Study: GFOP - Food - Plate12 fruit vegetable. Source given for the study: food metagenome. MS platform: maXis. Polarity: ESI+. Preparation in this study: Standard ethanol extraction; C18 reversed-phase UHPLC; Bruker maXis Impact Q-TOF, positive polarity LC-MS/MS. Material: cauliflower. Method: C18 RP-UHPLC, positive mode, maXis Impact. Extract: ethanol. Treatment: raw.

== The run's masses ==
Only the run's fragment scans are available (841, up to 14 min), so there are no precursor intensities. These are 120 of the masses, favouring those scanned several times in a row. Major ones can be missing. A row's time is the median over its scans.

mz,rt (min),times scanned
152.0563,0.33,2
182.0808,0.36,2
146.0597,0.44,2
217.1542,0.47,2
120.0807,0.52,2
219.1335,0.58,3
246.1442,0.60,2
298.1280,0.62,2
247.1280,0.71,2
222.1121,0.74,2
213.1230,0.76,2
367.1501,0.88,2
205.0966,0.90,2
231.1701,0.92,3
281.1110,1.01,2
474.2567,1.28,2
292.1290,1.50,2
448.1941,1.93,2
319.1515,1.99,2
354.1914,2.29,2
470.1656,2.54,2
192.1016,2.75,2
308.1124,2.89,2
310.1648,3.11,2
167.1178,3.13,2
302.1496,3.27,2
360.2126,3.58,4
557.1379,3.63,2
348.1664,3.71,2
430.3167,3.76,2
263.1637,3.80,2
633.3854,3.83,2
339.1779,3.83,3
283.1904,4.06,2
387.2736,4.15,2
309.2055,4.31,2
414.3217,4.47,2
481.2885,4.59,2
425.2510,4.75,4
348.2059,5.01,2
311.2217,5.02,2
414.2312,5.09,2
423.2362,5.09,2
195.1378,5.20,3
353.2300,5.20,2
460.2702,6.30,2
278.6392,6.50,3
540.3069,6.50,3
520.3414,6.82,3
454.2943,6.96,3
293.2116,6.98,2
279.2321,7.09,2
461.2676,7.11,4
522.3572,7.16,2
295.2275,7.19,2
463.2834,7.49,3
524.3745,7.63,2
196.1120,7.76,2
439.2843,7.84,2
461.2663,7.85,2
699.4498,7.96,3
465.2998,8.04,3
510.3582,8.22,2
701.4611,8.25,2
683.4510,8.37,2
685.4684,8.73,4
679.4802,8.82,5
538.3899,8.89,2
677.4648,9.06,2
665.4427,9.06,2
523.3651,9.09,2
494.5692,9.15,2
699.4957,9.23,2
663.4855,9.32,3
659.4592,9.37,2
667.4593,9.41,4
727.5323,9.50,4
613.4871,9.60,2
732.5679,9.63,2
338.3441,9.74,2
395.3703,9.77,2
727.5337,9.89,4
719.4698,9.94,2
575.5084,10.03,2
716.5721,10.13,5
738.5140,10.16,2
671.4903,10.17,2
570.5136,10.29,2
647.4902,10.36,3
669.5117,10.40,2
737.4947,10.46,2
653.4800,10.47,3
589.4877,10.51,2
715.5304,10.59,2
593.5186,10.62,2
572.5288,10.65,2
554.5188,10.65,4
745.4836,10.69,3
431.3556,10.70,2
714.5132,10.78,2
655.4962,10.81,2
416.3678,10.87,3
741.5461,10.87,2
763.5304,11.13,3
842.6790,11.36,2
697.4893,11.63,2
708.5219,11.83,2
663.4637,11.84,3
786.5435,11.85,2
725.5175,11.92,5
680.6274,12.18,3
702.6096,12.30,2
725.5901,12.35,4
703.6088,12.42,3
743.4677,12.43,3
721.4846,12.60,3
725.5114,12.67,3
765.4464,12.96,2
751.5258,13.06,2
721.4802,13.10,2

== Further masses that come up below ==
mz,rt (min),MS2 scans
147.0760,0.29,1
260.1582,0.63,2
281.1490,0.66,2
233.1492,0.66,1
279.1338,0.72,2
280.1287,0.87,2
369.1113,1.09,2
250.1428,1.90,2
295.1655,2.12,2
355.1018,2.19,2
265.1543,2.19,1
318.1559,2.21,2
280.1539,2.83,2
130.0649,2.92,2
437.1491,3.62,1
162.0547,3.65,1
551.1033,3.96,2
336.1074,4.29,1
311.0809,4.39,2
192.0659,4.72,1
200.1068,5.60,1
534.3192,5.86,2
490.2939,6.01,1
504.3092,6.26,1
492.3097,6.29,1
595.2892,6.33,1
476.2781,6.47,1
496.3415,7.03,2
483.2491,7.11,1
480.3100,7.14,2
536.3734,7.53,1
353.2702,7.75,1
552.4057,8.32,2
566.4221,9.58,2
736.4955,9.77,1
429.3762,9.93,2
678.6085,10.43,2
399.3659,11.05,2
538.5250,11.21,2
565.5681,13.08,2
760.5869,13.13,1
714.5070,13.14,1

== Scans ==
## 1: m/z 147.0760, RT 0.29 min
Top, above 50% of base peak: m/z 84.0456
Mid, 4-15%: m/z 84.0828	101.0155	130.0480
C5H10N2O3, seen as [M+H]+. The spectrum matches Glutamine, N=C(O)CCC(N)C(=O)O (MSI level 2). Class: Organic acids and derivatives / Carboxylic acids and derivatives.
Fragment ions:
  84.0456 C4H6NO+ (CH5NO2 lost)

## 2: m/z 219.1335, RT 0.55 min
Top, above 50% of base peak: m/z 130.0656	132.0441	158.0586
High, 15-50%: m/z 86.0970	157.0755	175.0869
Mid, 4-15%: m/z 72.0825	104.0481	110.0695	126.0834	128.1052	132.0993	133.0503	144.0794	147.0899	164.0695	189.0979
Tentatively Serylleucine, CC(C)CC(NC(=O)C(N)CO)C(=O)O or a related isomer (C9H18N2O4, [M+H]+). (p = 0.58). Likely class: Carboxylic acids and derivatives.
Structure candidates for C9H18N2O4 [M+H]+, most likely first:
  Serylleucine, CC(C)CC(NC(=O)C(N)CO)C(=O)O 0.17
  Ser-Ile, CCC(C)C(NC(=O)C(N)CO)C(=O)O 0.04
  something else 0.79
Fragment ions:
  86.0970 C5H12N+
  130.0656 C9H8N+

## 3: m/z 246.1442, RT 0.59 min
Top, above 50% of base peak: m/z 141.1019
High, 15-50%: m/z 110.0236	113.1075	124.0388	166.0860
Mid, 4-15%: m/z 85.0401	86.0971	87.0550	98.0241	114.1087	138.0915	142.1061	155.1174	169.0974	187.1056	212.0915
Tentatively Asn-Leu, CC(C)CC(NC(=O)C(N)CC(N)=O)C(=O)O or a related isomer (C10H19N3O4, [M+H]+). (p = 0.65). Likely class: Carboxylic acids and derivatives.
Fragment ions:
  85.0401 C3H5N2O+
  86.0971 C5H12N+
  87.0550 C3H7N2O+
  98.0241 C4H4NO2+
  110.0236 C5H4NO2+
  113.1075 C6H13N2+
  124.0388 C6H6NO2+
  138.0915 C8H12NO+
  141.1019 C7H13N2O+
  155.1174 C8H15N2O+ (C2H5NO3 lost)
  166.0860 C9H12NO2+
  169.0974 C8H13N2O2+ (C2H7NO2 lost)

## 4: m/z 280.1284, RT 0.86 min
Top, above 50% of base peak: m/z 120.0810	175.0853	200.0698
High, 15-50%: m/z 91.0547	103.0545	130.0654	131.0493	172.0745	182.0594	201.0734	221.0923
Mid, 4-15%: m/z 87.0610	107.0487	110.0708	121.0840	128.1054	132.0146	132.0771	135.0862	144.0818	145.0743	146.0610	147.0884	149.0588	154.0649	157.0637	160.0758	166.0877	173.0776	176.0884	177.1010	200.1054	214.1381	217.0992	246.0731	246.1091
Tentative: asparaginyl-phenylalanine (C13H17N3O4, [M+H]+), NC(=O)CC(N)C(=O)NC(Cc1ccccc1)C(=O)O, or a close isomer. (Organic acids and derivatives / Carboxylic acids and derivatives).
Fragment ions:
  91.0547 C7H7+
  103.0545 C8H7+
  107.0487 C7H7O+
  120.0810 C8H10N+
  130.0654 C9H8N+
  131.0493 C9H7O+
  166.0877 C9H12NO2+
  172.0745 C11H10NO+
  177.1010 C10H13N2O+
  182.0594 C12H8NO+
  200.0698 C12H10NO2+
  217.0992 C12H13N2O2+ (CH5NO2 lost)
  221.0923 C11H13N2O3+ (C2H5NO lost)

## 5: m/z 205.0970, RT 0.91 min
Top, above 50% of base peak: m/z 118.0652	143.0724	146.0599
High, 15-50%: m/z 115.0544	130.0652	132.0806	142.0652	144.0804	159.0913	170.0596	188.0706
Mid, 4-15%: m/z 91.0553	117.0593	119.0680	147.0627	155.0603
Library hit: Tryptophan; C11H12N2O2; [M+H]+; NC(Cc1c[nH]c2ccccc12)C(=O)O. Belongs to Organoheterocyclic compounds > Indoles and derivatives.
Fragment ions:
  91.0553 C7H7+
  115.0544 C9H7+ (C2H6N2O2 lost)
  118.0652 C8H8N+ from *c1c[nH]c2ccccc12
  130.0652 C9H8N+ indolylmethyl (quinolinium)
  132.0806 C9H10N+ from *Cc1c[nH]c2ccccc12
  142.0652 C10H8N+ (CH5NO2 lost)
  144.0804 C10H10N+ (CH3NO2 lost)
  146.0599 C9H8NO+ (C2H5NO lost)
  159.0913 C10H11N2+ tryptophan immonium
  170.0596 C11H8NO+ (H2O + NH3 lost)
  188.0706 C11H10NO2+ (NH3 lost)

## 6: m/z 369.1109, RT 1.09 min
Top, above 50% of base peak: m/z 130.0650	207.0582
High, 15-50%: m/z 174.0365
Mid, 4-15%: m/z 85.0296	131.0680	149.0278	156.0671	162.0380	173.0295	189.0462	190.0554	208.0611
Likely 3-Indolylmethyldesulfoglucosinolate, OCC1OC(SC(Cc2c[nH]c3ccccc23)=NO)C(O)C(O)C1O (C16H20N2O6S, [M+H]+). (p = 0.77).
Structure candidates for C16H20N2O6S [M+H]+, most likely first:
  3-Indolylmethyldesulfoglucosinolate, OCC1OC(SC(Cc2c[nH]c3ccccc23)=NO)C(O)C(O)C1O 0.77
  something else 0.23
Fragment ions:
  85.0296 C4H5O2+
  130.0650 C9H8N+ indolylmethyl (quinolinium)
  149.0278 C5H9O3S+
  156.0671 C7H10NO3+
  162.0380 C9H8NS+
  174.0365 C10H8NS+
  207.0582 C10H11N2OS+ from *SC(Cc1c[nH]c2ccccc12)=NO

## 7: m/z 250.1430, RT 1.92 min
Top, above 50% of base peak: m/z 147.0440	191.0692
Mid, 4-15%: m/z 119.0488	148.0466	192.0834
[M]+ of C14H20NO3; best candidate, uncertain: 4-Coumaroylcholine, C[N+](C)(C)CCOC(=O)C=Cc1ccc(O)cc1. (p = 0.61). Likely class: Cinnamic acids and derivatives.
Structure candidates for C14H20NO3 [M]+, most likely first:
  4-Coumaroylcholine, C[N+](C)(C)CCOC(=O)C=Cc1ccc(O)cc1 0.61
  something else 0.39
Fragment ions:
  119.0488 C8H7O+
  147.0440 C9H7O2+
  191.0692 C11H11O3+ (C3H9N lost)

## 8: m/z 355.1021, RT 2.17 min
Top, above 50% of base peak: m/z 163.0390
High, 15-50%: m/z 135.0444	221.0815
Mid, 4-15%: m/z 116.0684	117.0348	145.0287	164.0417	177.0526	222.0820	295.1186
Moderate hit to Chlorogenic Acid, O=C(C=Cc1ccc(O)c(O)c1)OC1CC(O)(C(=O)O)CC(O)C1O; C16H18O9 as [M+H]+. The formula is firmer than the structure. The spectrum does not separate it from Cryptochlorogenic acid (O=C(C=Cc1ccc(O)c(O)c1)OC1C(O)CC(O)(C(=O)O)CC1O).
Fragment ions:
  117.0348 C8H5O+
  135.0444 C8H7O2+
  145.0287 C9H5O2+
  163.0390 C9H7O3+

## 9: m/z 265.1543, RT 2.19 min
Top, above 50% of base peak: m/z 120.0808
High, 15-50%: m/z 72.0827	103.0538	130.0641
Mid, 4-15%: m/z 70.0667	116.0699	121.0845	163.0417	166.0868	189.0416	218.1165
[M+H]+ of C14H20N2O3; probably Phenylalanylvaline, CC(C)C(NC(=O)C(N)Cc1ccccc1)C(=O)O or a near isomer. (p = 0.75). Likely class: Carboxylic acids and derivatives.
Fragment ions:
  103.0538 C8H7+
  116.0699 C5H10NO2+
  120.0808 C8H10N+
  130.0641 C9H8N+
  166.0868 C9H12NO2+ (C5H9NO lost)
  218.1165 C13H16NO2+ (CH5NO lost)

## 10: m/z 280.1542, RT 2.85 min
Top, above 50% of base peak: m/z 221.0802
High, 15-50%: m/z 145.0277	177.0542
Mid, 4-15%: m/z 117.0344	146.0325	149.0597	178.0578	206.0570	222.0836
Likely Feruloylcholine, COc1cc(C=CC(=O)OCC[N+](C)(C)C)ccc1O (C15H22NO4, [M]+). (p = 0.77). Likely class: Cinnamic acids and derivatives.
Structure candidates for C15H22NO4 [M]+, most likely first:
  Feruloylcholine, COc1cc(C=CC(=O)OCC[N+](C)(C)C)ccc1O 0.77
  COc1ccc(C=CC(=O)OCC[N+](C)(C)C)cc1O 0.05
  something else 0.18
Fragment ions:
  117.0344 C8H5O+
  145.0277 C9H5O2+
  149.0597 C9H9O2+ from *C=Cc1ccc(O)c(OC)c1
  177.0542 C10H9O3+ feruloyl acylium
  221.0802 C12H13O4+ from *CCOC(=O)C=Cc1ccc(O)c(OC)c1

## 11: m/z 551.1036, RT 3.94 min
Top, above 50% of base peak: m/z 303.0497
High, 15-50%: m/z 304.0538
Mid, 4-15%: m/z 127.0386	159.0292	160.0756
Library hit: Quercetin 3-O-malonylglucoside; C24H22O15; [M+H]+; O=C(O)CC(=O)OCC1OC(Oc2c(-c3ccc(O)c(O)c3)oc3cc(O)cc(O)c3c2=O)C(O)C(O)C1O. Isomers are not excluded. Class: Flavonoids.
Fragment ions:
  127.0386 C6H7O3+
  159.0292 C6H7O5+
  303.0497 C15H11O7+

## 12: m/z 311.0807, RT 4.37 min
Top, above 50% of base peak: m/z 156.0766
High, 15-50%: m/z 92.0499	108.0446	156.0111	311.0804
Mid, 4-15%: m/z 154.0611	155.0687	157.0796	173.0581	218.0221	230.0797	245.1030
Likely Sulfadimethoxine, COc1cc(NS(=O)(=O)c2ccc(N)cc2)nc(OC)n1 (C12H14N4O4S, [M+H]+). (p = 0.79). Likely class: Benzene and substituted derivatives.
Structure candidates for C12H14N4O4S [M+H]+, most likely first:
  Sulfadimethoxine, COc1cc(NS(=O)(=O)c2ccc(N)cc2)nc(OC)n1 0.79
  sulphamoprine, COc1cc(OC)nc(NS(=O)(=O)c2ccc(N)cc2)n1 0.09
  Sulfadoxine, COc1ncnc(NS(=O)(=O)c2ccc(N)cc2)c1OC 0.05
  something else 0.07
Fragment ions:
  92.0499 C6H6N+ from *c1ccc(N)cc1
  108.0446 C6H6NO+
  154.0611 C6H8N3O2+ from *Nc1cc(OC)nc(OC)n1
  156.0111 C6H6NO2S+ from *S(=O)(=O)c1ccc(N)cc1
  156.0766 C6H10N3O2+ from *Nc1cc(OC)nc(OC)n1
  218.0221 C6H8N3O4S+ from *S(=O)(=O)Nc1cc(OC)nc(OC)n1
  245.1030 C12H13N4O2+ (H2O2S lost)
  311.0804 C12H15N4O4S+ precursor

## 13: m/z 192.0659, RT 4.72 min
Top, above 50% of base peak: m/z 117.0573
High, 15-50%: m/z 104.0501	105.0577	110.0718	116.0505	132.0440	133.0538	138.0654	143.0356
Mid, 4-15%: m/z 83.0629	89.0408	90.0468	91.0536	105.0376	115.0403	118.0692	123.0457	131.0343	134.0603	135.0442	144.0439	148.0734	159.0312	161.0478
[M+H]+ of C10H9NO3; best candidate, uncertain: 1-Methoxyindole-3-carboxylic acid, COn1cc(C(=O)O)c2ccccc21. (p = 0.62). Likely class: Indoles and derivatives.
Structure candidates for C10H9NO3 [M+H]+, most likely first:
  1-Methoxyindole-3-carboxylic acid, COn1cc(C(=O)O)c2ccccc21 0.62
  something else 0.38
Fragment ions:
  91.0536 C7H7+
  104.0501 C7H6N+ (C3H4O3 lost)
  115.0403 C5H7O3+ (C5H3N lost)
  116.0505 C8H6N+ (C2H4O3 lost)
  132.0440 C8H6NO+ (C2H4O2 lost)
  134.0603 C8H8NO+ (C2H2O2 lost)
  135.0442 C8H7O2+ (C2H3NO lost)
  144.0439 C9H6NO+ (CH4O2 lost)

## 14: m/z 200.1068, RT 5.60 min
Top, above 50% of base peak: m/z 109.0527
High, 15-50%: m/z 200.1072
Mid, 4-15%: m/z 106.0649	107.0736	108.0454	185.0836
Tentatively 3-(4-methylanilino)phenol, Cc1ccc(Nc2cccc(O)c2)cc1 or a related isomer (C13H13NO, [M+H]+). (p = 0.50). Likely class: Benzene and substituted derivatives.
Fragment ions:
  106.0649 C7H8N+ (C6H6O lost)
  108.0454 C6H6NO+ (C7H8 lost)
  200.1072 C13H14NO+ precursor

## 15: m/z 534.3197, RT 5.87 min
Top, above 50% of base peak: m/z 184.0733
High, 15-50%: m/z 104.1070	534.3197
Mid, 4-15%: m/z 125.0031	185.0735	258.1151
Probably PC 18:2, C26H48NO8P, as [M+H]+. (p = 0.89).
Fragment ions:
  104.1070 C5H14NO+
  184.0733 C5H15NO4P+
  534.3197 C26H49NO8P+ precursor

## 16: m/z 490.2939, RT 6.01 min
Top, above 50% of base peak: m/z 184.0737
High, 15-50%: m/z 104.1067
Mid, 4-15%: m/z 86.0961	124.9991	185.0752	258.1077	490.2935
Fragments are those of a lysophosphatidylcholine. Mass fits LPC 16:3, C24H44NO7P, as [M+H]+. The chain is known only by its carbons and double bonds.
Fragment ions:
  86.0961 C5H12N+
  104.1067 C5H14NO+
  124.9991 C2H6O4P+
  184.0737 C5H15NO4P+
  490.2935 C24H45NO7P+ precursor

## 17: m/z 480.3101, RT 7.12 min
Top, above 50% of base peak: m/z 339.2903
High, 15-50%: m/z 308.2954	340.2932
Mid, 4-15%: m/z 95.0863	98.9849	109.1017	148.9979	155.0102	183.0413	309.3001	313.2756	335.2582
lysophosphatidylethanolamine; LPE 18:1; C23H46NO7P; [M+H]+. Double-bond position and branching are not determined.
Fragment ions:
  95.0863 C7H11+
  98.9849 H4O4P+
  109.1017 C8H13+
  155.0102 C3H8O5P+
  183.0413 C5H12O5P+
  308.2954 C20H38NO+
  313.2756 C19H37O3+
  335.2582 C21H35O3+
  339.2903 C21H39O3+

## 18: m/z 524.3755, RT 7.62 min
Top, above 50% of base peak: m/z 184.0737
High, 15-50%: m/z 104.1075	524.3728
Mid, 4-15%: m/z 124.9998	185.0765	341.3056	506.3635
LPC 18:0, C26H54NO7P, [M+H]+ (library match). Branching and the place of the chain on the backbone are not determined.
Fragment ions:
  104.1075 C5H14NO+
  124.9998 C2H6O4P+
  184.0737 C5H15NO4P+
  341.3056 C21H41O3+
  506.3635 C26H53NO6P+ (H2O lost)
  524.3728 C26H55NO7P+ precursor

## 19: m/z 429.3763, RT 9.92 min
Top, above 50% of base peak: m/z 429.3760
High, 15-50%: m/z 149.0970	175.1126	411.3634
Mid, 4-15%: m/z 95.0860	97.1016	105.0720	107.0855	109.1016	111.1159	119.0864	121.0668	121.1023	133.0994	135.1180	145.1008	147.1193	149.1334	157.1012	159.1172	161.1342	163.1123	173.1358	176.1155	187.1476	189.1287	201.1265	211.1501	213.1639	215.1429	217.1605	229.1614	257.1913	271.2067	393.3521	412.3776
Tentatively CCC(CCC(C)C1CCC2C3C(=O)C=C4CC(O)CCC4(C)C3CCC12C)C(C)C or a related isomer (C29H48O2, [M+H]+). (p = 0.51).
Structure candidates for C29H48O2 [M+H]+, most likely first:
  CCC(CCC(C)C1CCC2C3C(=O)C=C4CC(O)CCC4(C)C3CCC12C)C(C)C 0.35
  CCC(CCC(C)C1CCC2C3C(C=O)=C4CC(O)CCC4(C)C3CCC12C)C(C)C 0.07
  Stigmastane-3,6-dione, CCC(CCC(C)C1CCC2C3CC(=O)C4CC(=O)CCC4(C)C3CCC12C)C(C)C 0.05
  something else 0.53
Fragment ions:
  95.0860 C7H11+
  97.1016 C7H13+
  107.0855 C8H11+
  109.1016 C8H13+
  111.1159 C8H15+
  119.0864 C9H11+
  121.1023 C9H13+
  135.1180 C10H15+
  145.1008 C11H13+
  149.0970 C10H13O+
  149.1334 C11H17+
  157.1012 C12H13+
  159.1172 C12H15+
  163.1123 C11H15O+
  175.1126 C12H15O+
  187.1476 C14H19+
  189.1287 C13H17O+
  201.1265 C14H17O+
  211.1501 C16H19+
  213.1639 C16H21+
  215.1429 C15H19O+
  217.1605 C15H21O+
  257.1913 C18H25O+
  271.2067 C19H27O+
  393.3521 C29H45+ (2 H2O lost)
  411.3634 C29H47O+ (H2O lost)
  429.3760 C29H49O2+ precursor

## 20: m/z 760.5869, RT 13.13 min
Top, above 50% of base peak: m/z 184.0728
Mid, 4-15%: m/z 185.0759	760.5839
PC 34:1, C42H82NO8P, [M+H]+; phosphatidylcholine by its class-specific fragments. Sum composition; the individual chains are not resolved.
Fragment ions:
  184.0728 C5H15NO4P+
  760.5839 C42H83NO8P+ precursor

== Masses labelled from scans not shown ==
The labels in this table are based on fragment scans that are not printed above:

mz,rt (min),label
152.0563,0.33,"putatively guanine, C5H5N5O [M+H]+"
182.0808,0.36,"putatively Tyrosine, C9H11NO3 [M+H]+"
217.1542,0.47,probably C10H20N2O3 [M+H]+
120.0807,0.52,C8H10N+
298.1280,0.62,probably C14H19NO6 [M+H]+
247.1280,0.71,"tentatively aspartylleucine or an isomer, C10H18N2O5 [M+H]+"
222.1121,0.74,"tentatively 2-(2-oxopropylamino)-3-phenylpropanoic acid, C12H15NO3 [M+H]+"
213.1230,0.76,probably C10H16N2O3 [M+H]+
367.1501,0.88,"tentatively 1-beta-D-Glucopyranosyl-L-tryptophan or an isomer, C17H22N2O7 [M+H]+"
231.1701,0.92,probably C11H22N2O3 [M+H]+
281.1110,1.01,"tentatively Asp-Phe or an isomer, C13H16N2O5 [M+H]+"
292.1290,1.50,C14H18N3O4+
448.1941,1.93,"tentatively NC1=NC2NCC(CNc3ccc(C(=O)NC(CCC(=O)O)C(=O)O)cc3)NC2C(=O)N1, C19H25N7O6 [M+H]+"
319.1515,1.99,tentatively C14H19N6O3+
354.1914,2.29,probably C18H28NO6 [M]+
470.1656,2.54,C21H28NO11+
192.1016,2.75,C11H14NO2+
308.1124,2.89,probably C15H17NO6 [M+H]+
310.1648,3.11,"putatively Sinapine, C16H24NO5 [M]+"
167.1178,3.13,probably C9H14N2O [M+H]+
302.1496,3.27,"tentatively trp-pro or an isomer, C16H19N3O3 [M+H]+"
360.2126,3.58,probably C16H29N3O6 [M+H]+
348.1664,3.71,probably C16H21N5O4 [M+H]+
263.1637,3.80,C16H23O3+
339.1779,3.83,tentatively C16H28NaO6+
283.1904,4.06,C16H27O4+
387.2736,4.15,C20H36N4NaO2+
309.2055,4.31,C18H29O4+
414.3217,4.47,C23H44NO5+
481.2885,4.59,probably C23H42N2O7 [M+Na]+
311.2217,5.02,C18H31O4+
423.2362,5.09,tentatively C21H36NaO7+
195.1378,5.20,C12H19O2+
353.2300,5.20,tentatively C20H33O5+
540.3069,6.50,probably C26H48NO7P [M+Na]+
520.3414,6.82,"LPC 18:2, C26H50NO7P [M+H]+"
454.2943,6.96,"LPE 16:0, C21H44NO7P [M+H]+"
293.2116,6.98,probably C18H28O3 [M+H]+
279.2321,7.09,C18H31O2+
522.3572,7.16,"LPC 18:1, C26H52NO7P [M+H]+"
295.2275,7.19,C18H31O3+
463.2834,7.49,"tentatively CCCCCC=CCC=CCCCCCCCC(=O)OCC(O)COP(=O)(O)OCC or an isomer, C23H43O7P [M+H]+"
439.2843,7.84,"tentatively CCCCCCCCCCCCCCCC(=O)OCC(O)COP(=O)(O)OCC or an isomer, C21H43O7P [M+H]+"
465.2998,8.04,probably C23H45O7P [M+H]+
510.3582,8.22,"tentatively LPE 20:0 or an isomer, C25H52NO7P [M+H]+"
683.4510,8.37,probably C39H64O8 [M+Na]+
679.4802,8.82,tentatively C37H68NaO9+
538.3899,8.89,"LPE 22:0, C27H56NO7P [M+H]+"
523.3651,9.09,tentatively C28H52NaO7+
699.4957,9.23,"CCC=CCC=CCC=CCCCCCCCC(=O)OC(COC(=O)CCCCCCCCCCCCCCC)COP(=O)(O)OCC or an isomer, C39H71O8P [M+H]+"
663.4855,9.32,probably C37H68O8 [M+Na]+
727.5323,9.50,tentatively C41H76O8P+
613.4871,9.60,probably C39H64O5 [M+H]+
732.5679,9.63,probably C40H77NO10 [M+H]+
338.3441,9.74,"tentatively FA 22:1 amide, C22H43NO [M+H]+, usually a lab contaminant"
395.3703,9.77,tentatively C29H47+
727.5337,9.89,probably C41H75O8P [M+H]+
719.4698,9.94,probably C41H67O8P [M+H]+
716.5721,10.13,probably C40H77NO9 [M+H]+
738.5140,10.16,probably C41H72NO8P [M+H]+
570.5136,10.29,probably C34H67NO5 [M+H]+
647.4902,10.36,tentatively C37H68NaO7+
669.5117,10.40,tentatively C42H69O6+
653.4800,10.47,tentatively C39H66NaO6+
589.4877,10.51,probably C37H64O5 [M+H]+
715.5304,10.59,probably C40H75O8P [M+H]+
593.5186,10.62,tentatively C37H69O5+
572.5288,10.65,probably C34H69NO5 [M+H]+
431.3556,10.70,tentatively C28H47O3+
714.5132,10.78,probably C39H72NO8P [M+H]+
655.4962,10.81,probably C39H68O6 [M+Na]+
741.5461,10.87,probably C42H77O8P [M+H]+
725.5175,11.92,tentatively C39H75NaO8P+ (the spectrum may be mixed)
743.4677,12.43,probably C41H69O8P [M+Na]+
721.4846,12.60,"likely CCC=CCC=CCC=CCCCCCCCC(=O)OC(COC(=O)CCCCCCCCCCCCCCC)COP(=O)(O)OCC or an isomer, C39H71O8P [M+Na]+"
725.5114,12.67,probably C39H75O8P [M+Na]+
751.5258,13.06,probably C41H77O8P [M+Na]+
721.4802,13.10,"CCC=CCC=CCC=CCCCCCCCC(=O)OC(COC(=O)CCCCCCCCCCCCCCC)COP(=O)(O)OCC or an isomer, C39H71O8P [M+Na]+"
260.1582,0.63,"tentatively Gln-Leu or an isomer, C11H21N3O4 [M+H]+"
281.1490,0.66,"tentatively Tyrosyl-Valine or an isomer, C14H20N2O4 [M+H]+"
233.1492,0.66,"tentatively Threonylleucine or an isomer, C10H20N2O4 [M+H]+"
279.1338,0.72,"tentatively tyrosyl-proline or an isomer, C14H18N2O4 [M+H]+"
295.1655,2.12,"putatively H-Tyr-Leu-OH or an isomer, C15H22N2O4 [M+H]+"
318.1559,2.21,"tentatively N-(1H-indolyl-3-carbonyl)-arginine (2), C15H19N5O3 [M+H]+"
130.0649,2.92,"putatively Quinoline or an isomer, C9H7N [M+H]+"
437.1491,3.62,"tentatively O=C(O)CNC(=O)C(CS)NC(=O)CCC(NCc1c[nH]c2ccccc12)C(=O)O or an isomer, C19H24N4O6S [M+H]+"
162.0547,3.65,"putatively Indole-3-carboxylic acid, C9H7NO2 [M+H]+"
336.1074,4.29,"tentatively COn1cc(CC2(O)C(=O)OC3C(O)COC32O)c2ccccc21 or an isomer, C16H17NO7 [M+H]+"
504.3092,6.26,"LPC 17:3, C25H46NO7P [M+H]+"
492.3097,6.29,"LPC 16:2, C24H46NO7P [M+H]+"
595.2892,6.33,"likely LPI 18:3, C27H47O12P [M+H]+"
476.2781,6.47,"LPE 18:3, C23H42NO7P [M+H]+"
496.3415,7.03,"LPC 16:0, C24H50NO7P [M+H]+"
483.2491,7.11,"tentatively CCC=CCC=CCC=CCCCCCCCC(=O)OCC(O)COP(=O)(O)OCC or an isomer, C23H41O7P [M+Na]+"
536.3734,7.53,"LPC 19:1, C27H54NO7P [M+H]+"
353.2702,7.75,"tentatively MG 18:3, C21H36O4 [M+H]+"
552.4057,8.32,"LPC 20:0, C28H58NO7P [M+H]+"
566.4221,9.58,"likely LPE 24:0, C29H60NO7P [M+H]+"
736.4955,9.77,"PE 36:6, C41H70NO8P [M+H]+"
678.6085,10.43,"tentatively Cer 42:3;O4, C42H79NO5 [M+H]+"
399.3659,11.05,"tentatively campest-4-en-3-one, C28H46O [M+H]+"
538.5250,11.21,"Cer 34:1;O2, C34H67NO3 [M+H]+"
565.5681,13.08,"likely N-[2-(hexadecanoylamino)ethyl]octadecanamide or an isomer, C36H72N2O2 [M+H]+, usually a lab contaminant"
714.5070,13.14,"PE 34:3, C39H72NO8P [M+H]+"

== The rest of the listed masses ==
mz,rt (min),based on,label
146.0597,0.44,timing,probably [M+H-2H2O]+ of the molecule that gives 182.0808 (putatively Tyrosine)
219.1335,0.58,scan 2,"tentatively Serylleucine or an isomer, C9H18N2O4 [M+H]+"
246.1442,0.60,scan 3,"tentatively Asn-Leu or an isomer, C10H19N3O4 [M+H]+"
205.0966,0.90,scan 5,"putatively Tryptophan, C11H12N2O2 [M+H]+"
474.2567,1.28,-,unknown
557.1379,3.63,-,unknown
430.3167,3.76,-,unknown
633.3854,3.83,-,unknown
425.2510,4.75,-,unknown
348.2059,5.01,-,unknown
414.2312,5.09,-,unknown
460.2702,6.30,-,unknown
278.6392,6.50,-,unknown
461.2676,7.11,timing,probably [M+H]+ of the molecule that gives 483.2491 (tentatively CCC=CCC=CCC=CCCCCCCCC(=O)OCC(O)COP(=O)(O)OCC or an isomer)
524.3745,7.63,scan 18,"putatively LPC 18:0, C26H54NO7P [M+H]+"
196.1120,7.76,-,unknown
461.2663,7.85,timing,probably [M+Na]+ of the molecule that gives 439.2843 (tentatively CCCCCCCCCCCCCCCC(=O)OCC(O)COP(=O)(O)OCC or an isomer)
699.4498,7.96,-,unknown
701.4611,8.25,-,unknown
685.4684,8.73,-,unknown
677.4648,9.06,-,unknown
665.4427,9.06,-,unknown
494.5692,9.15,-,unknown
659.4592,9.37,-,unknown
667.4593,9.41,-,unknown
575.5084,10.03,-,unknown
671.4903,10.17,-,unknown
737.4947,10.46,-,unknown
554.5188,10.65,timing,probably [M+H-H2O]+ of the molecule that gives 572.5288 (C34H69NO5)
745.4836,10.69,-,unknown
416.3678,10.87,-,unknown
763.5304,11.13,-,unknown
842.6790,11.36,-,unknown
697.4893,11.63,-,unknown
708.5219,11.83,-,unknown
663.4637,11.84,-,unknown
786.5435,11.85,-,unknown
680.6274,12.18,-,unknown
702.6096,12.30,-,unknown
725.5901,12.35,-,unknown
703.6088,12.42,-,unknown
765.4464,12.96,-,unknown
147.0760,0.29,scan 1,"putatively Glutamine, C5H10N2O3 [M+H]+"
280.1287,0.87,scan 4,"tentatively asparaginyl-phenylalanine or an isomer, C13H17N3O4 [M+H]+"
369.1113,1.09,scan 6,"likely 3-Indolylmethyldesulfoglucosinolate, C16H20N2O6S [M+H]+"
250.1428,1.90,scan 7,"tentatively 4-Coumaroylcholine, C14H20NO3 [M]+"
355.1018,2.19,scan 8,"tentatively Chlorogenic Acid or an isomer, C16H18O9 [M+H]+"
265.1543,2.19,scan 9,"likely Phenylalanylvaline or an isomer, C14H20N2O3 [M+H]+"
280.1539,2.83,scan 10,"likely Feruloylcholine, C15H22NO4 [M]+"
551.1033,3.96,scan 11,"putatively Quercetin 3-O-malonylglucoside or an isomer, C24H22O15 [M+H]+"
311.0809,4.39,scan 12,"likely Sulfadimethoxine, C12H14N4O4S [M+H]+, often an added standard"
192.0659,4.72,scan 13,"tentatively 1-Methoxyindole-3-carboxylic acid, C10H9NO3 [M+H]+"
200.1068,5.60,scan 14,"tentatively 3-(4-methylanilino)phenol or an isomer, C13H13NO [M+H]+"
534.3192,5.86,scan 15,"likely PC 18:2, C26H48NO8P [M+H]+"
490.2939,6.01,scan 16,"LPC 16:3, C24H44NO7P [M+H]+"
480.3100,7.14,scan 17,"LPE 18:1, C23H46NO7P [M+H]+"
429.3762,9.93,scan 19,"tentatively CCC(CCC(C)C1CCC2C3C(=O)C=C4CC(O)CCC4(C)C3CCC12C)C(C)C or an isomer, C29H48O2 [M+H]+"
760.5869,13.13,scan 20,"PC 34:1, C42H82NO8P [M+H]+"

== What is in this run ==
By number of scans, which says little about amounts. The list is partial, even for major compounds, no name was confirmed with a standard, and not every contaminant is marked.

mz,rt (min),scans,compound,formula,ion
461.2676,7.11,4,tentatively CCC=CCC=CCC=CCCCCCCCC(=O)OCC(O)COP(=O)(O)OCC or an isomer,C23H41O7P,probably [M+H]+
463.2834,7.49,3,tentatively CCCCCC=CCC=CCCCCCCCC(=O)OCC(O)COP(=O)(O)OCC or an isomer,C23H43O7P,[M+H]+
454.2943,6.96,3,LPE 16:0,C21H44NO7P,[M+H]+
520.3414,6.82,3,LPC 18:2,C26H50NO7P,[M+H]+
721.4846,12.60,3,likely CCC=CCC=CCC=CCCCCCCCC(=O)OC(COC(=O)CCCCCCCCCCCCCCC)COP(=O)(O)OCC or an isomer,C39H71O8P,[M+Na]+
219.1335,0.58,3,tentatively Serylleucine or an isomer,C9H18N2O4,[M+H]+
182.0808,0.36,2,putatively Tyrosine,C9H11NO3,[M+H]+
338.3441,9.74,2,"tentatively FA 22:1 amide, usually a lab contaminant",C22H43NO,[M+H]+
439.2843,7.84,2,tentatively CCCCCCCCCCCCCCCC(=O)OCC(O)COP(=O)(O)OCC or an isomer,C21H43O7P,[M+H]+
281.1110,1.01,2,tentatively Asp-Phe or an isomer,C13H16N2O5,[M+H]+
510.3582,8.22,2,tentatively LPE 20:0 or an isomer,C25H52NO7P,[M+H]+
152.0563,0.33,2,putatively guanine,C5H5N5O,[M+H]+
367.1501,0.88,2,tentatively 1-beta-D-Glucopyranosyl-L-tryptophan or an isomer,C17H22N2O7,[M+H]+
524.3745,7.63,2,putatively LPC 18:0,C26H54NO7P,[M+H]+
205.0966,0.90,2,putatively Tryptophan,C11H12N2O2,[M+H]+
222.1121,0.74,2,tentatively 2-(2-oxopropylamino)-3-phenylpropanoic acid,C12H15NO3,[M+H]+
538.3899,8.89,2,LPE 22:0,C27H56NO7P,[M+H]+
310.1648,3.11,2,putatively Sinapine,C16H24NO5,[M]+
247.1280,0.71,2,tentatively aspartylleucine or an isomer,C10H18N2O5,[M+H]+
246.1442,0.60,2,tentatively Asn-Leu or an isomer,C10H19N3O4,[M+H]+
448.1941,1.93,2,tentatively NC1=NC2NCC(CNc3ccc(C(=O)NC(CCC(=O)O)C(=O)O)cc3)NC2C(=O)N1,C19H25N7O6,[M+H]+
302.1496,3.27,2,tentatively trp-pro or an isomer,C16H19N3O3,[M+H]+
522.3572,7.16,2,LPC 18:1,C26H52NO7P,[M+H]+
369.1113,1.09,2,likely 3-Indolylmethyldesulfoglucosinolate,C16H20N2O6S,[M+H]+
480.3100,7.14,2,LPE 18:1,C23H46NO7P,[M+H]+
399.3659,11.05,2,tentatively campest-4-en-3-one,C28H46O,[M+H]+
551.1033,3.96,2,putatively Quercetin 3-O-malonylglucoside or an isomer,C24H22O15,[M+H]+
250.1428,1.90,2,tentatively 4-Coumaroylcholine,C14H20NO3,[M]+
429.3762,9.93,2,tentatively CCC(CCC(C)C1CCC2C3C(=O)C=C4CC(O)CCC4(C)C3CCC12C)C(C)C or an isomer,C29H48O2,[M+H]+
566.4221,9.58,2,likely LPE 24:0,C29H60NO7P,[M+H]+
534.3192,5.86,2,likely PC 18:2,C26H48NO8P,[M+H]+
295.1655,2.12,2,putatively H-Tyr-Leu-OH or an isomer,C15H22N2O4,[M+H]+
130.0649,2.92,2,putatively Quinoline or an isomer,C9H7N,[M+H]+
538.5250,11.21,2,Cer 34:1;O2,C34H67NO3,[M+H]+
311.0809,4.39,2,"likely Sulfadimethoxine, often an added standard",C12H14N4O4S,[M+H]+
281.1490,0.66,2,tentatively Tyrosyl-Valine or an isomer,C14H20N2O4,[M+H]+
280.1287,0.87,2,tentatively asparaginyl-phenylalanine or an isomer,C13H17N3O4,[M+H]+
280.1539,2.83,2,likely Feruloylcholine,C15H22NO4,[M]+
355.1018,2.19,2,tentatively Chlorogenic Acid or an isomer,C16H18O9,[M+H]+
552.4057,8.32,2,LPC 20:0,C28H58NO7P,[M+H]+
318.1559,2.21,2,tentatively N-(1H-indolyl-3-carbonyl)-arginine (2),C15H19N5O3,[M+H]+
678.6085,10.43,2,tentatively Cer 42:3;O4,C42H79NO5,[M+H]+
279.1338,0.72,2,tentatively tyrosyl-proline or an isomer,C14H18N2O4,[M+H]+
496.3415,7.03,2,LPC 16:0,C24H50NO7P,[M+H]+
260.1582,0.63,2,tentatively Gln-Leu or an isomer,C11H21N3O4,[M+H]+
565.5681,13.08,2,"likely N-[2-(hexadecanoylamino)ethyl]octadecanamide or an isomer, usually a lab contaminant",C36H72N2O2,[M+H]+
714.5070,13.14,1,PE 34:3,C39H72NO8P,[M+H]+
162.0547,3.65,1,putatively Indole-3-carboxylic acid,C9H7NO2,[M+H]+
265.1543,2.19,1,likely Phenylalanylvaline or an isomer,C14H20N2O3,[M+H]+
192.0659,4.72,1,tentatively 1-Methoxyindole-3-carboxylic acid,C10H9NO3,[M+H]+
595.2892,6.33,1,likely LPI 18:3,C27H47O12P,[M+H]+
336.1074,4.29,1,tentatively COn1cc(CC2(O)C(=O)OC3C(O)COC32O)c2ccccc21 or an isomer,C16H17NO7,[M+H]+
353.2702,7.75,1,tentatively MG 18:3,C21H36O4,[M+H]+
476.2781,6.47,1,LPE 18:3,C23H42NO7P,[M+H]+
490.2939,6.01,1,LPC 16:3,C24H44NO7P,[M+H]+
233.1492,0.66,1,tentatively Threonylleucine or an isomer,C10H20N2O4,[M+H]+
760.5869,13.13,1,PC 34:1,C42H82NO8P,[M+H]+
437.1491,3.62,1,tentatively O=C(O)CNC(=O)C(CS)NC(=O)CCC(NCc1c[nH]c2ccccc12)C(=O)O or an isomer,C19H24N4O6S,[M+H]+
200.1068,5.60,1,tentatively 3-(4-methylanilino)phenol or an isomer,C13H13NO,[M+H]+
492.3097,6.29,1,LPC 16:2,C24H46NO7P,[M+H]+
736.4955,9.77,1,PE 36:6,C41H70NO8P,[M+H]+
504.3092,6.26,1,LPC 17:3,C25H46NO7P,[M+H]+
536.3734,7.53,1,LPC 19:1,C27H54NO7P,[M+H]+
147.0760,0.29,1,putatively Glutamine,C5H10N2O3,[M+H]+